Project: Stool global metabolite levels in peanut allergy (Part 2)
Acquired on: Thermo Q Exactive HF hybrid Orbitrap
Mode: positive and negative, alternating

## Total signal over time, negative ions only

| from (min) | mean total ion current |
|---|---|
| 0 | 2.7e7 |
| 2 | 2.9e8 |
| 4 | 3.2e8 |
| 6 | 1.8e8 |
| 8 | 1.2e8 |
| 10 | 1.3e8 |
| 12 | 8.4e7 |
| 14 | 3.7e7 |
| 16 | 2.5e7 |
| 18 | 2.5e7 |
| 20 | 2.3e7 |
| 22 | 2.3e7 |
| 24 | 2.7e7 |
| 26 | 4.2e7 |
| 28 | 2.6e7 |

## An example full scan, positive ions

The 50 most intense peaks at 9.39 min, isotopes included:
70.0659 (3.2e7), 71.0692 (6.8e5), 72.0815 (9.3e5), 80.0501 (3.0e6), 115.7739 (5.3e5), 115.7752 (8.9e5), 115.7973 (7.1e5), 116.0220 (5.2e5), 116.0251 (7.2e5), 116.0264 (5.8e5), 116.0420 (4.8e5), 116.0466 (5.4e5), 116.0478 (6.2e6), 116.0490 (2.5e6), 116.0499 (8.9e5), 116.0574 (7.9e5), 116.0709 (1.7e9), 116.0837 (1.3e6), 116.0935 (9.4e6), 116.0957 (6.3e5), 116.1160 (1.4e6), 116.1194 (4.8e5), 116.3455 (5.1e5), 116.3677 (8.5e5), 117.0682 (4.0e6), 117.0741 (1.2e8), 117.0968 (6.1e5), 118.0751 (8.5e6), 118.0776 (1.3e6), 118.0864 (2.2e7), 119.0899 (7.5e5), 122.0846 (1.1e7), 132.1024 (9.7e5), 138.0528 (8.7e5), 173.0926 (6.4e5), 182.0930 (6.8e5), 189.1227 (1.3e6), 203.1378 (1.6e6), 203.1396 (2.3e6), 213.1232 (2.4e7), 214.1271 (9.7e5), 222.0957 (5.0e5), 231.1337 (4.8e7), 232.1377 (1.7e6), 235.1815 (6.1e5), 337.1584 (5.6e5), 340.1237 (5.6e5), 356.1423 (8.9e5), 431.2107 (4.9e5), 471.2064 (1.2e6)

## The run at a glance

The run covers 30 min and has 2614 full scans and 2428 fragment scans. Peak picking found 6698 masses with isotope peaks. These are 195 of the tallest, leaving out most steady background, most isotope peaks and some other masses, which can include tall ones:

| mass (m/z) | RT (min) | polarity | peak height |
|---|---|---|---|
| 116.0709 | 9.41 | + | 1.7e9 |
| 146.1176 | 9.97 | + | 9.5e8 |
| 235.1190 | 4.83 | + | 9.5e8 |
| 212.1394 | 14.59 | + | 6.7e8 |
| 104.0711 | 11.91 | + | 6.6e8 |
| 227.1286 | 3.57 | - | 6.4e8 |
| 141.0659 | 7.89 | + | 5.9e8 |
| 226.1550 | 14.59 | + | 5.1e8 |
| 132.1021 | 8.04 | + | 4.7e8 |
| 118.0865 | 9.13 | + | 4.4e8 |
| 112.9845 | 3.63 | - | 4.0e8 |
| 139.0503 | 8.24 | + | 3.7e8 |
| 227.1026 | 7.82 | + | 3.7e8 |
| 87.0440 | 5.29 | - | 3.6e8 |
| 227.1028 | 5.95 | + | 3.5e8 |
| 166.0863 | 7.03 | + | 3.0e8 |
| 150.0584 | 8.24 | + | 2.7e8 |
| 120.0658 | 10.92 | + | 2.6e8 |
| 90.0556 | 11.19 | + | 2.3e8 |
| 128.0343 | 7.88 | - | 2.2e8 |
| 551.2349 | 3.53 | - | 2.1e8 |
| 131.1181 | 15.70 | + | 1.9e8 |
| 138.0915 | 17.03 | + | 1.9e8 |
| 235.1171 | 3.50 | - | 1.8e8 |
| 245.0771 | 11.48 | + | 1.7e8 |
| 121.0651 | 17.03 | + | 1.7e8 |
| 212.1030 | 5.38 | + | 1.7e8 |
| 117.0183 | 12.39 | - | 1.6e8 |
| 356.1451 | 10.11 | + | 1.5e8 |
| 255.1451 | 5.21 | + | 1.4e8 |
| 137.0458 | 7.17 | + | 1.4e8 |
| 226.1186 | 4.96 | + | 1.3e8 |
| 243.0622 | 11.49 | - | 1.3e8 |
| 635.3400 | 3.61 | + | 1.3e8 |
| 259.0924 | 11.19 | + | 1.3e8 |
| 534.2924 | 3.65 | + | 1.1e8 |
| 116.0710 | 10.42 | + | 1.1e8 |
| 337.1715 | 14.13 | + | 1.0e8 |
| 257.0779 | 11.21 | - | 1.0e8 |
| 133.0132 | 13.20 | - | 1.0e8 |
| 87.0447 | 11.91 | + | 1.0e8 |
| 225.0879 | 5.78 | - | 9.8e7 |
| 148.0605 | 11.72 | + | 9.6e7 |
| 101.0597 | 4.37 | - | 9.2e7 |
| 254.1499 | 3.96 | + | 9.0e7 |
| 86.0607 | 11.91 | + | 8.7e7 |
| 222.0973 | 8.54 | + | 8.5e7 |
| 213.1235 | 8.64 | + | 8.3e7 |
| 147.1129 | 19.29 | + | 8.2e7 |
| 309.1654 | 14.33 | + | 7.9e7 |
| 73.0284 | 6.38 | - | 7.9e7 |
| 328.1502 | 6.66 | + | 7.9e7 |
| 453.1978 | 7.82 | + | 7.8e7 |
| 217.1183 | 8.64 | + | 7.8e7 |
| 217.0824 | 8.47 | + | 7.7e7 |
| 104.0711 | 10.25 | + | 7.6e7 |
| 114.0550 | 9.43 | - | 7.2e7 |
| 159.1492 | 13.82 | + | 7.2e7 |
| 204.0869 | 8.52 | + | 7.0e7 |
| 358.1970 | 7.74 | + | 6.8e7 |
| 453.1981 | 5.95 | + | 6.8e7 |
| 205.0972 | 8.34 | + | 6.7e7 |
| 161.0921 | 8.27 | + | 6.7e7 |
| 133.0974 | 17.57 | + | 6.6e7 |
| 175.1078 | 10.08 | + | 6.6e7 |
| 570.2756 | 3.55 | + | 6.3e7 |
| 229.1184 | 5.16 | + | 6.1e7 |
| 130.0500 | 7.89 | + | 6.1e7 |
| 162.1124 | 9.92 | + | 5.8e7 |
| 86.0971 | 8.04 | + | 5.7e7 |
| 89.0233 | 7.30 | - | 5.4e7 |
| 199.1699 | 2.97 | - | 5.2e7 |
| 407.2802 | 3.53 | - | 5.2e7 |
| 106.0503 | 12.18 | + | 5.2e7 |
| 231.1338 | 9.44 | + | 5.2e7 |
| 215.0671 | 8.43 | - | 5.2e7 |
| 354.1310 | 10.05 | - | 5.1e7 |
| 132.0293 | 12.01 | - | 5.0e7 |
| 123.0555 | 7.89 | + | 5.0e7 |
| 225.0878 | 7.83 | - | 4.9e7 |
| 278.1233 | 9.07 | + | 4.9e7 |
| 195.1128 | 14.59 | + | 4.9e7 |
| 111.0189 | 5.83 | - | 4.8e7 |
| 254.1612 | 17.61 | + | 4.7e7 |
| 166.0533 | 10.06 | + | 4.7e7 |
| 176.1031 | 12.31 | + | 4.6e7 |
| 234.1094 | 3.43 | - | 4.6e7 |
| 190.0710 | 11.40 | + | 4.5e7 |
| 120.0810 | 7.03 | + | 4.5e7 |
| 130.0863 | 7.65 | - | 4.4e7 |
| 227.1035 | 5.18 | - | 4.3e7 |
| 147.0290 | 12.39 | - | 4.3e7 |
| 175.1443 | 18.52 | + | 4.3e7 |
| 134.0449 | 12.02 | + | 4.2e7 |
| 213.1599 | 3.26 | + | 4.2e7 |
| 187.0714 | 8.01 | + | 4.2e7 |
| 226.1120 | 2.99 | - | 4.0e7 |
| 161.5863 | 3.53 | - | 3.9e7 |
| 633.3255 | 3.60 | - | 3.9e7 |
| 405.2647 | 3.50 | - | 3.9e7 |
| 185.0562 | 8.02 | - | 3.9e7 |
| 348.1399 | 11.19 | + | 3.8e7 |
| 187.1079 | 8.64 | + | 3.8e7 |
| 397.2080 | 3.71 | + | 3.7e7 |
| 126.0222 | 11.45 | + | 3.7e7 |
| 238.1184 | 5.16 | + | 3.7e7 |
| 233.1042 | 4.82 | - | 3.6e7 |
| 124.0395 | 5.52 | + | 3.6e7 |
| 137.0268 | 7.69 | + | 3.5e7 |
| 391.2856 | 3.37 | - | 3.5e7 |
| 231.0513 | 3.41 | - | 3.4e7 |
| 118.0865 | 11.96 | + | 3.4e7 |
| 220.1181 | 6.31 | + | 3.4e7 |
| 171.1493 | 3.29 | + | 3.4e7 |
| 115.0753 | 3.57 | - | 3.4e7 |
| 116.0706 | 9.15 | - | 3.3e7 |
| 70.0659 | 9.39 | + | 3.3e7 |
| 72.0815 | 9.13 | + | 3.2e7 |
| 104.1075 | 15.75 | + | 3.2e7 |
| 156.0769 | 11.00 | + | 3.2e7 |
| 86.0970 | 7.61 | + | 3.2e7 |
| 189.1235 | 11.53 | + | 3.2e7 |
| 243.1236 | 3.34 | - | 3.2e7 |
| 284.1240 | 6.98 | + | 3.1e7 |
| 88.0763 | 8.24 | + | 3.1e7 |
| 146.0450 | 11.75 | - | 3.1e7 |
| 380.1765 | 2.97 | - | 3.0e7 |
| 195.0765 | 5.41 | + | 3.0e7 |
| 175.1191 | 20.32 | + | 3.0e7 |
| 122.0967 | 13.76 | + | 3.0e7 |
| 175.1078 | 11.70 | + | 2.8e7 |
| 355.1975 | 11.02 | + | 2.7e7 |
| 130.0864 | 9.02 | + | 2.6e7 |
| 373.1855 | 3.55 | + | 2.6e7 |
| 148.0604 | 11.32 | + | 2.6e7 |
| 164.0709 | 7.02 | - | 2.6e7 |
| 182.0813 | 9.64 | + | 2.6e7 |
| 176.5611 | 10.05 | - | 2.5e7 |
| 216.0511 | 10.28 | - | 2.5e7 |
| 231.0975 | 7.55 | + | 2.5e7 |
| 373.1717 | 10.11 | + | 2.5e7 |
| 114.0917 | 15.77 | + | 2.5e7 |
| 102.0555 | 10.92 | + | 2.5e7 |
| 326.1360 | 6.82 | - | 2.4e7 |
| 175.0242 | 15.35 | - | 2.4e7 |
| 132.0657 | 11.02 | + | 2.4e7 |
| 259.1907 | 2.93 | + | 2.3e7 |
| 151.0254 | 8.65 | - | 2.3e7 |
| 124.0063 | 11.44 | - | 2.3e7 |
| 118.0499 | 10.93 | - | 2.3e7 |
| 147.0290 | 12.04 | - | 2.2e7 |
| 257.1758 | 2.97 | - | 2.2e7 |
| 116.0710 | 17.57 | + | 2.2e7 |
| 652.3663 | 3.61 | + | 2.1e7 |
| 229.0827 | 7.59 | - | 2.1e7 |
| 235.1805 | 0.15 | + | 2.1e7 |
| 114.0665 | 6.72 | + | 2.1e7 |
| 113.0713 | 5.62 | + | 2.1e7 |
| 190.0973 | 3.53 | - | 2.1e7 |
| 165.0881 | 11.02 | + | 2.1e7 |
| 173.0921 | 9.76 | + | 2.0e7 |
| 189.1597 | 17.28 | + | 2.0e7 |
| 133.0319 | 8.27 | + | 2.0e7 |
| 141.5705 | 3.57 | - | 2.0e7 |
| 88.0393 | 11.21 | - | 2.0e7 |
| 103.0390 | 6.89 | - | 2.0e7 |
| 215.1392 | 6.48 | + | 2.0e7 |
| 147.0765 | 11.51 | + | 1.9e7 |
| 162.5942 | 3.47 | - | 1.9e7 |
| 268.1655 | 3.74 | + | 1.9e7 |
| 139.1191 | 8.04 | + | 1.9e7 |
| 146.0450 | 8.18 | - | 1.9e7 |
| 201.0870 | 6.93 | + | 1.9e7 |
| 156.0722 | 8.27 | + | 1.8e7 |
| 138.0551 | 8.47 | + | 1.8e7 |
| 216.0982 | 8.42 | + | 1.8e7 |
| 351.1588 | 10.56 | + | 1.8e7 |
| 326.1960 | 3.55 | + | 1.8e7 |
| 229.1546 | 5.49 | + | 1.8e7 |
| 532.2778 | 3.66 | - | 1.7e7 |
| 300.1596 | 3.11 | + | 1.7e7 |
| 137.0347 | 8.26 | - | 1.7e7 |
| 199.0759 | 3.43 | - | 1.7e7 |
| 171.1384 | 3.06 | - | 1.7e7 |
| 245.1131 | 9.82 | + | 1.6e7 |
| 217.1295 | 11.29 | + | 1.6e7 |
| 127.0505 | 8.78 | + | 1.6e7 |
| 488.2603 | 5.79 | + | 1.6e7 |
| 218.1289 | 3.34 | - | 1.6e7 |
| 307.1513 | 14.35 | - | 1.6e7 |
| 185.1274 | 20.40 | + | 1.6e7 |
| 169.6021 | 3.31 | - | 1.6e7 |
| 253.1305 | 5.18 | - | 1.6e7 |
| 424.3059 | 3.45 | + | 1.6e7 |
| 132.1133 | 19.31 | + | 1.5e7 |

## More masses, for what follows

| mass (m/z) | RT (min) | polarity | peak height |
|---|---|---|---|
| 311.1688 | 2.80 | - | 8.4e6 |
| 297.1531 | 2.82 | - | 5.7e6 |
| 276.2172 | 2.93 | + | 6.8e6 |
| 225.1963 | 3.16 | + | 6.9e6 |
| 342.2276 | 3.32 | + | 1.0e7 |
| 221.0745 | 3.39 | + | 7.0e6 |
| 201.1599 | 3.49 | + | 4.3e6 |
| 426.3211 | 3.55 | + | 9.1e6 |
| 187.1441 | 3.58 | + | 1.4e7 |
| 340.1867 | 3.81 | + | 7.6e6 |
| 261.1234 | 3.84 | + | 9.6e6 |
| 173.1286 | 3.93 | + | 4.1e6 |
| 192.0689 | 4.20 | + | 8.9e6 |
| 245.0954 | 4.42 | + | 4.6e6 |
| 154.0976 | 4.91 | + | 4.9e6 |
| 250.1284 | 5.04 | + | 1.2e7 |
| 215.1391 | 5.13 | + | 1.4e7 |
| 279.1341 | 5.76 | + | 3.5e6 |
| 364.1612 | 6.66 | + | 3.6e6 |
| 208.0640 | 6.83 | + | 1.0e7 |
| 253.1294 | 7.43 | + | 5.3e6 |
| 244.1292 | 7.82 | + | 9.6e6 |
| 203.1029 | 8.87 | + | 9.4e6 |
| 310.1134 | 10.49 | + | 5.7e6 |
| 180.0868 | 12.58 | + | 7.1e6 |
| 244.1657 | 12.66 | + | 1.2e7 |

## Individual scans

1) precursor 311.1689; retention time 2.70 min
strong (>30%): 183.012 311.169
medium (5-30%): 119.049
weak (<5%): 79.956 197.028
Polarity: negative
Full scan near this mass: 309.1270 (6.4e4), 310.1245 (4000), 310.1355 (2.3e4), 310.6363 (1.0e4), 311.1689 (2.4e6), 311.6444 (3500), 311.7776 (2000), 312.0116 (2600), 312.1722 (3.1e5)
C11-LAS, C17H28O3S, [M-H]-, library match (level 2). SMILES c1(S(=O)(=O)O)ccc(C(CCCC)CCCCCC)cc1 Branching and double-bond position are not determined by this spectrum.
Annotated peaks:
- 183.012 C8H7O3S- loss of C9H20
- 197.028 C9H9O3S- loss of C8H18
- 311.169 C17H27O3S- (precursor)

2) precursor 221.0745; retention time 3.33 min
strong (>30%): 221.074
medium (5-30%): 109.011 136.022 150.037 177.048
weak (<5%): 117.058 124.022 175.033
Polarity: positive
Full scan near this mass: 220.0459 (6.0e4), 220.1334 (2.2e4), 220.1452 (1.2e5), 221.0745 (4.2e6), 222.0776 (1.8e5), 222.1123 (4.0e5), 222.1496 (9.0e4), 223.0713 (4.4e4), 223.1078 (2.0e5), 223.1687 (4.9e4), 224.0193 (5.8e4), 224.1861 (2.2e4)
[M+H]+, C11H12N2OS, c1cccc2sc(N3CCOCC3)nc12, 2-(4-Morpholinyl)benzothiazole [level 2]. Belongs to Benzothiazoles.
Annotated peaks:
- 109.011 C6H5S+ loss of C5H8N2O
- 117.058 C8H7N+•
- 124.022 C6H6NS+ loss of C5H7NO
- 136.022 C7H6NS+ (*c1nc2ccccc2s1)
- 150.037 C8H8NS+ loss of C3H5NO
- 175.033 C9H7N2S+ loss of C2H6O
- 177.048 C9H9N2S+ loss of C2H4O
- 221.074 C11H13N2OS+ (precursor)

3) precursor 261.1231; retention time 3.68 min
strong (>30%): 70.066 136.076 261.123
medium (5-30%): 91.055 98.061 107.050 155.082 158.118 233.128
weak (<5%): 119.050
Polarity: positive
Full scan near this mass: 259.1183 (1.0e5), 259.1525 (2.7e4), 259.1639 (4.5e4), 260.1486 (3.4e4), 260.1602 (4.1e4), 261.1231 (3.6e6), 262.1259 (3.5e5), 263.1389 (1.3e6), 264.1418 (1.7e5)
Neutral formula C14H16N2O3 ([M+H]+); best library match cyclo(tyrosyl-prolyl), SMILES O=C1C(Cc2ccc(O)cc2)N=C(O)C2CCCN12.
Annotated peaks:
- 70.066 C4H8N+ pyrrolinium (proline/pyrrolidine immonium)
- 98.061 C5H8NO+ loss of C9H9NO2
- 107.050 C7H7O+ hydroxybenzyl
- 119.050 C8H7O+ loss of C6H10N2O2
- 136.076 C8H10NO+ tyrosine immonium
- 155.082 C7H11N2O2+ (*C1N=C(O)C2CCCN2C1=O)
- 233.128 C13H17N2O2+ loss of CO
- 261.123 C14H17N2O3+ (precursor)

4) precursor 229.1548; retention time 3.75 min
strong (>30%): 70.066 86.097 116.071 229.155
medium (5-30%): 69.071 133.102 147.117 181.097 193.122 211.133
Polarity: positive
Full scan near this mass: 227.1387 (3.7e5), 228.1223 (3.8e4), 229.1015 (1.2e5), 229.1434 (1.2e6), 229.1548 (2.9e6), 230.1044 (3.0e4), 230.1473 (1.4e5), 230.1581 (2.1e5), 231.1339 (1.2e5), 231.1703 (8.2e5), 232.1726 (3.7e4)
[M+H]+ of C11H20N2O3; a weak lead is H-Ile-Pro-OH, CCC(C)C(N)C(=O)N1CCCC1C(=O)O or something close to it. Confidence 0.50. Class: Carboxylic acids and derivatives.
Annotated peaks:
- 69.071 C5H9+ loss of C6H12N2O3
- 70.066 C4H8N+ loss of C7H13NO3
- 86.097 C5H12N+ loss of C6H9NO3
- 116.071 C5H10NO2+ loss of C6H11NO
- 133.102 C10H13+
- 181.097 C9H13N2O2+
- 229.155 C11H21N2O3+ (precursor)

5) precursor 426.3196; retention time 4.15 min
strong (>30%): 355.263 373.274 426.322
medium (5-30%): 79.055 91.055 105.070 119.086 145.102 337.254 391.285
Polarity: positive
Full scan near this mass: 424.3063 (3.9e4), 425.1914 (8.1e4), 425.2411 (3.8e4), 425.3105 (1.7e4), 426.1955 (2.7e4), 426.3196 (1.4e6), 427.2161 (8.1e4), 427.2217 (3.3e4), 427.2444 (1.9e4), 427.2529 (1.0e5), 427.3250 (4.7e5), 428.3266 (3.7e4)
[M+NH4]+, C24H40O5, CC(CCC(=O)O)C1CCC2C3C(O)CC4CC(O)CCC4(C)C3CC(O)C12C, cholic acid [level 2]. (Lipids and lipid-like molecules / Steroids and steroid derivatives).
Annotated peaks:
- 79.055 C6H7+
- 91.055 C7H7+
- 105.070 C8H9+
- 119.086 C9H11+
- 145.102 C11H13+
- 337.254 C24H33O+
- 355.263 C24H35O2+
- 373.274 C24H37O3+ loss of 2 H2O + NH3
- 426.322 C24H44NO5+ (precursor)

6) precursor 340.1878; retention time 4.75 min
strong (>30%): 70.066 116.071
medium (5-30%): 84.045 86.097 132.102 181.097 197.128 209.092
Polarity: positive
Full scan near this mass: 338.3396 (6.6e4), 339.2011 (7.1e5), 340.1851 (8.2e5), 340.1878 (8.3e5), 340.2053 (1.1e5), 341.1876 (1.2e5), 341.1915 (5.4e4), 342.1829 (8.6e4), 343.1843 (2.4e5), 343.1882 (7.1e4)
[M+H]+ of C16H25N3O5; a weak lead is CCC(C)C(NC(=O)C1CCC(=O)N1)C(=O)N1CCCC1C(=O)O or something close to it. Confidence 0.52. The spectrum may be mixed.
Annotated peaks:
- 70.066 C4H8N+
- 84.045 C4H6NO+
- 86.097 C5H12N+
- 116.071 C5H10NO2+
- 132.102 C6H14NO2+
- 181.097 C9H13N2O2+ loss of C7H13NO3
- 197.128 C10H17N2O2+ loss of C6H9NO3
- 209.092 C10H13N2O3+ loss of C6H13NO2
Possible structures for C16H25N3O5 [M+H]+ (probability):
- 0.47 CCC(C)C(NC(=O)C1CCC(=O)N1)C(=O)N1CCCC1C(=O)O
- 0.11 CC(C)CC(NC(=O)C1CCC(=O)N1)C(=O)N1CCCC1C(=O)O
- 0.42 none of these

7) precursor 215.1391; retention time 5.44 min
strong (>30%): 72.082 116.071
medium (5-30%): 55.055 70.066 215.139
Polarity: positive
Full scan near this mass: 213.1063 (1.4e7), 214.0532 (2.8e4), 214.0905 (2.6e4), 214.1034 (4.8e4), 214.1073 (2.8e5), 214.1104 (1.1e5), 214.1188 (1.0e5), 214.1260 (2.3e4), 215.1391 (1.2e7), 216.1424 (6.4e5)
[M+H]+ of C10H18N2O3; a weak lead is Valylproline, CC(C)C(N)C(=O)N1CCCC1C(=O)O or something close to it. Confidence 0.60. Class: Carboxylic acids and derivatives.
Annotated peaks:
- 55.055 C4H7+ loss of C6H12N2O3
- 70.066 C4H8N+ loss of C6H11NO3
- 72.082 C4H10N+ loss of C6H9NO3
- 116.071 C5H10NO2+ loss of C5H9NO
- 215.139 C10H19N2O3+ (precursor)

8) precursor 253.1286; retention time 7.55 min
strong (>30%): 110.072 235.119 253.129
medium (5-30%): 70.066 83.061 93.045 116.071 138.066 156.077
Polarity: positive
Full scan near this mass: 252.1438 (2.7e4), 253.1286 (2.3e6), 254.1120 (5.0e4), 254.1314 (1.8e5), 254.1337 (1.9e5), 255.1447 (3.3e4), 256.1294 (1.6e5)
[M+H]+ of C11H16N4O3; a weak lead is Histidylproline, NC(Cc1c[nH]cn1)C(=O)N1CCCC1C(=O)O or something close to it. Confidence 0.54. Class: Carboxylic acids and derivatives.
Annotated peaks:
- 70.066 C4H8N+ loss of C7H9N3O3
- 83.061 C4H7N2+ loss of C7H10N2O3
- 93.045 C5H5N2+ loss of C6H12N2O3
- 110.072 C5H8N3+ loss of C6H9NO3
- 116.071 C5H10NO2+ loss of C6H7N3O
- 138.066 C6H8N3O+ loss of C5H9NO2
- 156.077 C6H10N3O2+ loss of C5H7NO
- 235.119 C11H15N4O2+ loss of H2O
- 253.129 C11H17N4O3+ (precursor)

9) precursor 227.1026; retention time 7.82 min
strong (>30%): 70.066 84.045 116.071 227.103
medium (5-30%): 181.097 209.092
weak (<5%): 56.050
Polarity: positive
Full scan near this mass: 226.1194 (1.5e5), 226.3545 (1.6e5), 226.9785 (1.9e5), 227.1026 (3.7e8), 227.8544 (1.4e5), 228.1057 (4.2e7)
Level 2: PyroGlu-Pro | C10H14N2O4 | [M+H]+ | O=C1CCC(C(=O)N2CCCC2C(=O)O)N1.
Annotated peaks:
- 56.050 C3H6N+ loss of C7H9NO4
- 70.066 C4H8N+ pyrrolinium (proline/pyrrolidine immonium)
- 84.045 C4H6NO+ (*C1CCC(=O)N1)
- 116.071 C5H10NO2+ loss of C5H5NO2
- 181.097 C9H13N2O2+ loss of CH2O2
- 209.092 C10H13N2O3+ loss of H2O
- 227.103 C10H15N2O4+ (precursor)

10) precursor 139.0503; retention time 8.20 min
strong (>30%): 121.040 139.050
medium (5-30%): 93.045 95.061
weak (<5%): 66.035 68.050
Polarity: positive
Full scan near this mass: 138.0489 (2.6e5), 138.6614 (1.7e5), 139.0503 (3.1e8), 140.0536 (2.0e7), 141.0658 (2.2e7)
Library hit: Urocanic acid; C6H6N2O2; [M+H]+; O=C(O)C=Cc1cnc[nH]1. (Organoheterocyclic compounds / Azoles).
Annotated peaks:
- 66.035 C4H4N+ loss of C2H3NO2
- 68.050 C4H6N+ loss of C2HNO2
- 93.045 C5H5N2+ loss of CH2O2
- 95.061 C5H7N2+ loss of CO2
- 121.040 C6H5N2O+ loss of H2O
- 139.050 C6H7N2O2+ (precursor)

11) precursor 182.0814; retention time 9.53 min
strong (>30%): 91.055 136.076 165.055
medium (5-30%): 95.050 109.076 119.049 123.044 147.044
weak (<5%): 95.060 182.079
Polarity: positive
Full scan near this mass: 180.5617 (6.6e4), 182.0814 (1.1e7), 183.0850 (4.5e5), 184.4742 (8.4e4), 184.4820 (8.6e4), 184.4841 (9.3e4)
Tyrosine, C9H11NO3, [M+H]+, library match (level 2). SMILES NC(Cc1ccc(O)cc1)C(=O)O. Class: Carboxylic acids and derivatives.
Annotated peaks:
- 91.055 C7H7+ loss of C2H5NO3
- 95.050 C6H7O+ loss of C3H5NO2
- 119.049 C8H7O+ loss of CH5NO2
- 123.044 C7H7O2+ loss of C2H5NO
- 136.076 C8H10NO+ loss of CH2O2
- 147.044 C9H7O2+ loss of H2O + NH3
- 165.055 C9H9O3+ loss of NH3

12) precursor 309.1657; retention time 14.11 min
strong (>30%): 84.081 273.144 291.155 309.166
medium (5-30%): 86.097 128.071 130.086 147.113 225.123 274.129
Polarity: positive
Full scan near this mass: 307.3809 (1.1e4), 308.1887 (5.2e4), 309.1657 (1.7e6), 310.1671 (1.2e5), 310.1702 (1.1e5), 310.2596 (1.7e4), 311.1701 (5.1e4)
Tentative: fructosyl-lysine (C12H24N2O7, [M+H]+), C(CCCNCC(=O)C(O)C(O)C(O)CO)C(N)C(=O)O, or a close isomer. Compound class: Organic acids and derivatives > Carboxylic acids and derivatives.
Annotated peaks:
- 84.081 C5H10N+
- 86.097 C5H12N+
- 128.071 C6H10NO2+ loss of C6H15NO5
- 130.086 C6H12NO2+ loss of C6H13NO5
- 147.113 C6H15N2O2+ loss of C6H10O5
- 225.123 C11H17N2O3+
- 273.144 C12H21N2O5+ loss of 2 H2O
- 291.155 C12H23N2O6+ loss of H2O
- 309.166 C12H25N2O7+ (precursor)

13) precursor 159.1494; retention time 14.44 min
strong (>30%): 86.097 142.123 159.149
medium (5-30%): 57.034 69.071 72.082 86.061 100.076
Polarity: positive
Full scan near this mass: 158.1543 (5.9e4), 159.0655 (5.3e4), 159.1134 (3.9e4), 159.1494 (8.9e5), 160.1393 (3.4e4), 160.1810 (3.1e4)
Putatively C3:0 Cadaverine (C8H18N2O, [M+H]+): CCC(=O)NCCCCCN.
Annotated peaks:
- 57.034 C3H5O+ loss of C5H14N2
- 69.071 C5H9+ loss of C3H10N2O
- 86.061 C4H8NO+ (*CNC(=O)CC)
- 86.097 C5H12N+ (*CCCCCN)
- 142.123 C8H16NO+ loss of NH3
- 159.149 C8H19N2O+ (precursor)

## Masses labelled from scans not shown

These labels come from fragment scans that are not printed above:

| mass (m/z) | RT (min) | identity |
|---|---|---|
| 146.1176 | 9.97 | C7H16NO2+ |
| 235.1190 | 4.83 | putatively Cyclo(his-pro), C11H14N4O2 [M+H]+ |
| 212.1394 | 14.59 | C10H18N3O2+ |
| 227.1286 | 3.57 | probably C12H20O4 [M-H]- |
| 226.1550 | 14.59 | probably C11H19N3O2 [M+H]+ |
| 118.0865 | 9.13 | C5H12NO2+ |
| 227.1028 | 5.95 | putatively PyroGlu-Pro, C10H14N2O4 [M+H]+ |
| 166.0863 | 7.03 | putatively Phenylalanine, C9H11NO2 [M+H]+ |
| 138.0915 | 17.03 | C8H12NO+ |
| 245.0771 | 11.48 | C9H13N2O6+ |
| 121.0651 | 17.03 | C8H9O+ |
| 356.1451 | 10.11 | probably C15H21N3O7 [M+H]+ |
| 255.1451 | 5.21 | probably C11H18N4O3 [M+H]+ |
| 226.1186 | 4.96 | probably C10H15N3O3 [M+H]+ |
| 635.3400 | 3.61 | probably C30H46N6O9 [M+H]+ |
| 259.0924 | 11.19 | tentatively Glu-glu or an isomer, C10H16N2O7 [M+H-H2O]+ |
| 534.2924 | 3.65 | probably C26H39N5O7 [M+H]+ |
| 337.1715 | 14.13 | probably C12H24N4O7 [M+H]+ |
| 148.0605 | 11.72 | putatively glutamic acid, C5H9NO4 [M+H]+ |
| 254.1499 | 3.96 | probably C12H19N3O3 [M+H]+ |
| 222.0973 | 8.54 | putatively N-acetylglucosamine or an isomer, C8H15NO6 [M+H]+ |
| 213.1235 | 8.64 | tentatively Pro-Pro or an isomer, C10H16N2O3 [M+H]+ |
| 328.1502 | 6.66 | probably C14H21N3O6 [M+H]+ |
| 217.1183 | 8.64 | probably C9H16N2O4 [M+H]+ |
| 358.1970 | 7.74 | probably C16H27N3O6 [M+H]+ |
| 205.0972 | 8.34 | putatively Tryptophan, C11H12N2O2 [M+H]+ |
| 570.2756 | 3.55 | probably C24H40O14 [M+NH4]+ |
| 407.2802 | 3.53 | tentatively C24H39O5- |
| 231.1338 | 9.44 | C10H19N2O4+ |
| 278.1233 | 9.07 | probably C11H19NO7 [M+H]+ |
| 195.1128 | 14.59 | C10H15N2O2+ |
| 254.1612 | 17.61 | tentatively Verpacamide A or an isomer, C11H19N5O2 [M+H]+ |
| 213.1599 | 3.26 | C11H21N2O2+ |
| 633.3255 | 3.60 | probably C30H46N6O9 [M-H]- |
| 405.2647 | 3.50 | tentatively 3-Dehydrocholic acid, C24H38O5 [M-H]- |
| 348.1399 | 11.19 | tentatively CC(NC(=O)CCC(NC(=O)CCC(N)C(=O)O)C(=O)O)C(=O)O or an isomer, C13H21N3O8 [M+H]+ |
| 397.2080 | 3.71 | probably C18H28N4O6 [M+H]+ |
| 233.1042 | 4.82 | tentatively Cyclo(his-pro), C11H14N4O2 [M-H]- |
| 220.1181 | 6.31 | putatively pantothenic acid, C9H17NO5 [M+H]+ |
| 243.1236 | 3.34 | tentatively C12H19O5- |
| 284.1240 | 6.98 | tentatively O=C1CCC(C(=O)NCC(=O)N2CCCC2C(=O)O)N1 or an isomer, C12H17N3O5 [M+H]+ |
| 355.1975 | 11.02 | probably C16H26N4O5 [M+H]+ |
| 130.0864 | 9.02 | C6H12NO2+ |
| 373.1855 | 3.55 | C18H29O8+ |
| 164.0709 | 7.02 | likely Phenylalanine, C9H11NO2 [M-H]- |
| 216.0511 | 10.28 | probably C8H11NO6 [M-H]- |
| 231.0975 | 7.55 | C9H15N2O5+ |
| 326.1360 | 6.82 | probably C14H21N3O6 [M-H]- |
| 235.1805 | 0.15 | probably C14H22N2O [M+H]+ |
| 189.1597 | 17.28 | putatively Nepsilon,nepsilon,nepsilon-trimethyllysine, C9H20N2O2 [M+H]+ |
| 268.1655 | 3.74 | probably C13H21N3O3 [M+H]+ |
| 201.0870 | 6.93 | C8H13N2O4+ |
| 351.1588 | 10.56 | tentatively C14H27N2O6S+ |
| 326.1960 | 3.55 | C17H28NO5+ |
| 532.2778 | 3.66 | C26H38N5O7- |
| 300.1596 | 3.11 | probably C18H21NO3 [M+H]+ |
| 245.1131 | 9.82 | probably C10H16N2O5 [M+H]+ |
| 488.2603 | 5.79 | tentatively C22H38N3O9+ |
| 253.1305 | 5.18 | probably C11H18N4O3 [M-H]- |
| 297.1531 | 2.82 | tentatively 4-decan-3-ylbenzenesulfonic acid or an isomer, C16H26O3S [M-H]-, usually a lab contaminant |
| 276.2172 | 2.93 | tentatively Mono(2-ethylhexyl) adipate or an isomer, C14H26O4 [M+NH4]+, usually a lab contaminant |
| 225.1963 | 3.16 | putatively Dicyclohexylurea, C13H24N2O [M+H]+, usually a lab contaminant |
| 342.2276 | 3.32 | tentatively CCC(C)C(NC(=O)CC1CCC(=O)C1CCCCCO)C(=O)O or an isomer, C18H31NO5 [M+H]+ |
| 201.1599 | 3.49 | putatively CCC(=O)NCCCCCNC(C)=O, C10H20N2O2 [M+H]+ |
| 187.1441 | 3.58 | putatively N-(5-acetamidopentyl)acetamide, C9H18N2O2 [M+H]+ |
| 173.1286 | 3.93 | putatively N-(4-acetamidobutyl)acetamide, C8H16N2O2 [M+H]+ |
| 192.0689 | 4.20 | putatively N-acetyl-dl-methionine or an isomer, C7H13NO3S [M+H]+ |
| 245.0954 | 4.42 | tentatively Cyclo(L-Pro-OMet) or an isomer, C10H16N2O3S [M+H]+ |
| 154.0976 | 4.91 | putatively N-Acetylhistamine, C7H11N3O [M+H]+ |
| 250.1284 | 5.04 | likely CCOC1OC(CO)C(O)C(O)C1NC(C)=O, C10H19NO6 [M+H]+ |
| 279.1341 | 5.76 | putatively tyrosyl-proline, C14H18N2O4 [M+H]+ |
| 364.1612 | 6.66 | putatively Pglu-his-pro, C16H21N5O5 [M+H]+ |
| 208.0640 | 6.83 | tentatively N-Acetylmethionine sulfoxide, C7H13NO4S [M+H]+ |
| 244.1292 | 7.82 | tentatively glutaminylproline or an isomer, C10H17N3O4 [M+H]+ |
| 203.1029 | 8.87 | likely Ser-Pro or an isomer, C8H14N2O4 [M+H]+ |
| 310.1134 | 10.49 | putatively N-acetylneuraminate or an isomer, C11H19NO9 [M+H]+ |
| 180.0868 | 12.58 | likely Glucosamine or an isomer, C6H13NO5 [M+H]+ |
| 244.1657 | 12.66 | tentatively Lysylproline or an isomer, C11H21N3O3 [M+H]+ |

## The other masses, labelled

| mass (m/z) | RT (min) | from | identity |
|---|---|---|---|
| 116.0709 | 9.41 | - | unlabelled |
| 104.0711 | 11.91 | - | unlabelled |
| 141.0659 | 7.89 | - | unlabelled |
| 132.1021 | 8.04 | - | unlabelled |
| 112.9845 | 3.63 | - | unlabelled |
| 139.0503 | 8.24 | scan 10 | putatively Urocanic acid, C6H6N2O2 [M+H]+ |
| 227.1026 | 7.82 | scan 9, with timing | putatively PyroGlu-Pro, C10H14N2O4 [M+H]+, though it may just be [M+H-NH3]+ of the molecule that gives 244.1292 (tentatively glutaminylproline or an isomer) |
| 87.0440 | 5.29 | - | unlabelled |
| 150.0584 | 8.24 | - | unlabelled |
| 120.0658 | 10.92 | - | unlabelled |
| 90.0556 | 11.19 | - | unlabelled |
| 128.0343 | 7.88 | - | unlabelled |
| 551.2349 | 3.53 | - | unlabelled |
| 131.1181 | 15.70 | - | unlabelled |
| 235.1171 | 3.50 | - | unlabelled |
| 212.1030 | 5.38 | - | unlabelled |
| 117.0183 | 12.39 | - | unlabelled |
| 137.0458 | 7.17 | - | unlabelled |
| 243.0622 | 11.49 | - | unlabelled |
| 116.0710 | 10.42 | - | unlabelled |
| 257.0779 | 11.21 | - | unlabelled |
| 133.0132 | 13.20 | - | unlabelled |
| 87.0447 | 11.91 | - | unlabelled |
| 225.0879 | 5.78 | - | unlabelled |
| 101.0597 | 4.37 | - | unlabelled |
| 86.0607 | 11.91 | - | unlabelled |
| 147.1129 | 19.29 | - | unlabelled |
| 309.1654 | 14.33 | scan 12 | tentatively fructosyl-lysine or an isomer, C12H24N2O7 [M+H]+ |
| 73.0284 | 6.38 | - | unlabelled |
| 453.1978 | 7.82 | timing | probably [2M+H]+ of the molecule that gives 227.1026 (putatively PyroGlu-Pro) |
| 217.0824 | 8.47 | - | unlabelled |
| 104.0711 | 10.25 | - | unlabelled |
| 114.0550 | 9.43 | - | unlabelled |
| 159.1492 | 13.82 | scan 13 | putatively C3:0 Cadaverine, C8H18N2O [M+H]+ |
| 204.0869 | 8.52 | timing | probably [M+H-H2O]+ of the molecule that gives 222.0973 (putatively N-acetylglucosamine or an isomer) |
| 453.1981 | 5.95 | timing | probably [2M+H]+ of the molecule that gives 227.1028 (putatively PyroGlu-Pro) |
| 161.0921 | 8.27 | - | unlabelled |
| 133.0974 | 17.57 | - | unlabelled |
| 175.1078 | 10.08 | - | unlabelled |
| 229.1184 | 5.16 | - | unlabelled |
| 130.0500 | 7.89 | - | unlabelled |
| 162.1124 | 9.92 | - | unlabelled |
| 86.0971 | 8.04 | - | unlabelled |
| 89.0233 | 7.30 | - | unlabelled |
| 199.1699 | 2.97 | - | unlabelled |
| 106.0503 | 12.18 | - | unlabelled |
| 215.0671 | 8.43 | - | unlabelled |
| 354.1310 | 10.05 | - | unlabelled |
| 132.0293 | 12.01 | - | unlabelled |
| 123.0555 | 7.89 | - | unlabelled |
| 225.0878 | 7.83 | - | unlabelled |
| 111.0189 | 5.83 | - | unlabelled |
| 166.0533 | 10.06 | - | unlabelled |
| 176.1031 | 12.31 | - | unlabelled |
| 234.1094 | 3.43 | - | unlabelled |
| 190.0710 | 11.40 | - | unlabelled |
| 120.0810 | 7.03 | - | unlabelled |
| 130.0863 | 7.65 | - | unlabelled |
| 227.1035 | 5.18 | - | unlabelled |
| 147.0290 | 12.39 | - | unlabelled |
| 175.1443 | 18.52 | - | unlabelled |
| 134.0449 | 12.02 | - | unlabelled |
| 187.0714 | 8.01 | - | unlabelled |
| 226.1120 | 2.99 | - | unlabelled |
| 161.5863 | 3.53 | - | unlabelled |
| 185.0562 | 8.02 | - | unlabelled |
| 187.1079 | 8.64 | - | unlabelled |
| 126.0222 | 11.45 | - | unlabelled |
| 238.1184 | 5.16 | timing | probably [M+H-NH3]+ of the molecule that gives 255.1451 (C11H18N4O3) |
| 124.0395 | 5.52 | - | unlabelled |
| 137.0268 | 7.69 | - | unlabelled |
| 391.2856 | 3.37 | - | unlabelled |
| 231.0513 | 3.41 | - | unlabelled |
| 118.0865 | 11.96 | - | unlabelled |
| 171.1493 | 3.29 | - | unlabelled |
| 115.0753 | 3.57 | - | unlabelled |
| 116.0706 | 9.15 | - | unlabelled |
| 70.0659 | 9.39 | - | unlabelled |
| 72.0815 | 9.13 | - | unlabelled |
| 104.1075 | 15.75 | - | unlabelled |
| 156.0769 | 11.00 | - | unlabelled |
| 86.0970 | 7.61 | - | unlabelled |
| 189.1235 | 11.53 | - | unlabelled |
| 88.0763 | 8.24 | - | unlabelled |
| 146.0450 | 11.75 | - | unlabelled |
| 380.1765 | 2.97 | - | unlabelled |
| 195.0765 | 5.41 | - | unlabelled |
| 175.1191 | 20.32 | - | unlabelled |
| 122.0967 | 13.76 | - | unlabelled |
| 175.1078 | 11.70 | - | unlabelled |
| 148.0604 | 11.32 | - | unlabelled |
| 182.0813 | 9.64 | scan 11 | putatively Tyrosine, C9H11NO3 [M+H]+ |
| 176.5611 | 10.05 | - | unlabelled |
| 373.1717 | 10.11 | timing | probably [M+NH4]+ of the molecule that gives 356.1451 (C15H21N3O7) |
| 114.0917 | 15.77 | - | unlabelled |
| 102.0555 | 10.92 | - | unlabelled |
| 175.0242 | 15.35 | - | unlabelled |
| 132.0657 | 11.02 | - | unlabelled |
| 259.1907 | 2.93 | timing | probably [M+H]+ of the molecule that gives 276.2172 (tentatively Mono(2-ethylhexyl) adipate or an isomer), usually a lab contaminant |
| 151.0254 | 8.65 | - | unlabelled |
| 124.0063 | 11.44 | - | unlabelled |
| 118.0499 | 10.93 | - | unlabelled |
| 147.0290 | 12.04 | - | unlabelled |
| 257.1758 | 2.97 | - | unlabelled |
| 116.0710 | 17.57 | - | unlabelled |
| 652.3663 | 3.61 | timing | probably [M+NH4]+ of the molecule that gives 635.3400 (C30H46N6O9) |
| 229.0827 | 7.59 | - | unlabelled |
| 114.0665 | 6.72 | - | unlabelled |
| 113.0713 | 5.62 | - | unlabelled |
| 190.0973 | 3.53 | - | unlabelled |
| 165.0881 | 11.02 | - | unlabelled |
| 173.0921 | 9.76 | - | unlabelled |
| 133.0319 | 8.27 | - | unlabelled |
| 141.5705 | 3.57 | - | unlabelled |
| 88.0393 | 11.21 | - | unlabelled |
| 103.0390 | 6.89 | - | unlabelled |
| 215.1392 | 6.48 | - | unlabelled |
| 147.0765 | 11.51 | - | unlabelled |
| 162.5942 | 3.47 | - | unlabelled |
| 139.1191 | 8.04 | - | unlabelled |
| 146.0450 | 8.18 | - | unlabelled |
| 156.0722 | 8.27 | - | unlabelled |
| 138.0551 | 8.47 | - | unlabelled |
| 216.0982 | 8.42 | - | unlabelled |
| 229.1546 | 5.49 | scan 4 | tentatively H-Ile-Pro-OH or an isomer, C11H20N2O3 [M+H]+ |
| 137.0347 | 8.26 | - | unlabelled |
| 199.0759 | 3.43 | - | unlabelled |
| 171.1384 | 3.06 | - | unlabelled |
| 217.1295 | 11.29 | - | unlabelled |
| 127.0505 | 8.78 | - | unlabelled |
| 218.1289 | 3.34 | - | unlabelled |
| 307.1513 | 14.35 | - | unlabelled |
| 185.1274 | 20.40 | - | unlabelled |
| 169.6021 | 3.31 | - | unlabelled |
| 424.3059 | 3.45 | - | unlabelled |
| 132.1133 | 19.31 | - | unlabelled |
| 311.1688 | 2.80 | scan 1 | putatively C11-LAS or an isomer, C17H28O3S [M-H]-, usually a lab contaminant |
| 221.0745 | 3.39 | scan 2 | putatively 2-(4-Morpholinyl)benzothiazole, C11H12N2OS [M+H]+, usually a lab contaminant |
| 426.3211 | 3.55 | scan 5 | putatively cholic acid, C24H40O5 [M+NH4]+ |
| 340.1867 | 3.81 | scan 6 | tentatively CCC(C)C(NC(=O)C1CCC(=O)N1)C(=O)N1CCCC1C(=O)O or an isomer, C16H25N3O5 [M+H]+ (the spectrum may be mixed) |
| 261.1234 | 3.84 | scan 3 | putatively cyclo(tyrosyl-prolyl), C14H16N2O3 [M+H]+ |
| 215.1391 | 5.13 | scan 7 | tentatively Valylproline or an isomer, C10H18N2O3 [M+H]+ |
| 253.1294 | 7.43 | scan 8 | tentatively Histidylproline or an isomer, C11H16N4O3 [M+H]+ |

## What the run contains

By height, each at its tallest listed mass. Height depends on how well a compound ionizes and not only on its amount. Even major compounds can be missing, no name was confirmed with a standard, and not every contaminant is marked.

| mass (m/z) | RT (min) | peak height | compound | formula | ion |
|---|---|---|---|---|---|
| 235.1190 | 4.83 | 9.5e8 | putatively Cyclo(his-pro) | C11H14N4O2 | [M+H]+ |
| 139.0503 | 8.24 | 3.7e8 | putatively Urocanic acid | C6H6N2O2 | [M+H]+ |
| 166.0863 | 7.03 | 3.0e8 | putatively Phenylalanine | C9H11NO2 | [M+H]+ |
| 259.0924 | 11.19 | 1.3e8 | tentatively Glu-glu or an isomer | C10H16N2O7 | [M+H-H2O]+ |
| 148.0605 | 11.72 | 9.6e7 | putatively glutamic acid | C5H9NO4 | [M+H]+ |
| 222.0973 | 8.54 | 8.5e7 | putatively N-acetylglucosamine or an isomer | C8H15NO6 | [M+H]+ |
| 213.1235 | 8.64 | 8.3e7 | tentatively Pro-Pro or an isomer | C10H16N2O3 | [M+H]+ |
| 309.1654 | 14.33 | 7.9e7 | tentatively fructosyl-lysine or an isomer | C12H24N2O7 | [M+H]+ |
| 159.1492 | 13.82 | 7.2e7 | putatively C3:0 Cadaverine | C8H18N2O | [M+H]+ |
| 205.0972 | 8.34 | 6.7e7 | putatively Tryptophan | C11H12N2O2 | [M+H]+ |
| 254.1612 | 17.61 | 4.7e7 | tentatively Verpacamide A or an isomer | C11H19N5O2 | [M+H]+ |
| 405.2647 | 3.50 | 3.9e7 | tentatively 3-Dehydrocholic acid | C24H38O5 | [M-H]- |
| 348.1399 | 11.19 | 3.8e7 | tentatively CC(NC(=O)CCC(NC(=O)CCC(N)C(=O)O)C(=O)O)C(=O)O or an isomer | C13H21N3O8 | [M+H]+ |
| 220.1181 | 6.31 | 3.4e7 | putatively pantothenic acid | C9H17NO5 | [M+H]+ |
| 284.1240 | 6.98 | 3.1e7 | tentatively O=C1CCC(C(=O)NCC(=O)N2CCCC2C(=O)O)N1 or an isomer | C12H17N3O5 | [M+H]+ |
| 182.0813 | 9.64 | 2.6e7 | putatively Tyrosine | C9H11NO3 | [M+H]+ |
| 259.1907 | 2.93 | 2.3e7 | tentatively Mono(2-ethylhexyl) adipate or an isomer, usually a lab contaminant | C14H26O4 | probably [M+H]+ |
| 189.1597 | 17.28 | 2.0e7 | putatively Nepsilon,nepsilon,nepsilon-trimethyllysine | C9H20N2O2 | [M+H]+ |
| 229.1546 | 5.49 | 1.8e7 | tentatively H-Ile-Pro-OH or an isomer | C11H20N2O3 | [M+H]+ |
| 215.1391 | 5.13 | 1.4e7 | tentatively Valylproline or an isomer | C10H18N2O3 | [M+H]+ |
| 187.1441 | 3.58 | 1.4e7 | putatively N-(5-acetamidopentyl)acetamide | C9H18N2O2 | [M+H]+ |
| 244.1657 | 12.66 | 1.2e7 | tentatively Lysylproline or an isomer | C11H21N3O3 | [M+H]+ |
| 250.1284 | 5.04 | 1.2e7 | likely CCOC1OC(CO)C(O)C(O)C1NC(C)=O | C10H19NO6 | [M+H]+ |
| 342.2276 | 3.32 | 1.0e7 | tentatively CCC(C)C(NC(=O)CC1CCC(=O)C1CCCCCO)C(=O)O or an isomer | C18H31NO5 | [M+H]+ |
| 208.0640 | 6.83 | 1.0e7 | tentatively N-Acetylmethionine sulfoxide | C7H13NO4S | [M+H]+ |
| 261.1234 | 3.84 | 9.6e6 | putatively cyclo(tyrosyl-prolyl) | C14H16N2O3 | [M+H]+ |
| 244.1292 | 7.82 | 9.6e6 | tentatively glutaminylproline or an isomer | C10H17N3O4 | [M+H]+ |
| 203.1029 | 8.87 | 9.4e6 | likely Ser-Pro or an isomer | C8H14N2O4 | [M+H]+ |
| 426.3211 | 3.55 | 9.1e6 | putatively cholic acid | C24H40O5 | [M+NH4]+ |
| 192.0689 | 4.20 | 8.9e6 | putatively N-acetyl-dl-methionine or an isomer | C7H13NO3S | [M+H]+ |
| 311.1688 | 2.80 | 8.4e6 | putatively C11-LAS or an isomer, usually a lab contaminant | C17H28O3S | [M-H]- |
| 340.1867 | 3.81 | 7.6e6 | tentatively CCC(C)C(NC(=O)C1CCC(=O)N1)C(=O)N1CCCC1C(=O)O or an isomer (the spectrum may be mixed) | C16H25N3O5 | [M+H]+ |
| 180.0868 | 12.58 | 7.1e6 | likely Glucosamine or an isomer | C6H13NO5 | [M+H]+ |
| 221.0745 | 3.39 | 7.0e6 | putatively 2-(4-Morpholinyl)benzothiazole, usually a lab contaminant | C11H12N2OS | [M+H]+ |
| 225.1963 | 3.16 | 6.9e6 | putatively Dicyclohexylurea, usually a lab contaminant | C13H24N2O | [M+H]+ |
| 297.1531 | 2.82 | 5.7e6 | tentatively 4-decan-3-ylbenzenesulfonic acid or an isomer, usually a lab contaminant | C16H26O3S | [M-H]- |
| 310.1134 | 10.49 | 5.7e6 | putatively N-acetylneuraminate or an isomer | C11H19NO9 | [M+H]+ |
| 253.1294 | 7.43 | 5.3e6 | tentatively Histidylproline or an isomer | C11H16N4O3 | [M+H]+ |
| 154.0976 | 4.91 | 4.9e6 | putatively N-Acetylhistamine | C7H11N3O | [M+H]+ |
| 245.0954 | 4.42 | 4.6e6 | tentatively Cyclo(L-Pro-OMet) or an isomer | C10H16N2O3S | [M+H]+ |
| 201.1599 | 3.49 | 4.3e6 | putatively CCC(=O)NCCCCCNC(C)=O | C10H20N2O2 | [M+H]+ |
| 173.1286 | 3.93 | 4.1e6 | putatively N-(4-acetamidobutyl)acetamide | C8H16N2O2 | [M+H]+ |
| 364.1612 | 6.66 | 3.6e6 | putatively Pglu-his-pro | C16H21N5O5 | [M+H]+ |
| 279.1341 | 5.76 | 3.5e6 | putatively tyrosyl-proline | C14H18N2O4 | [M+H]+ |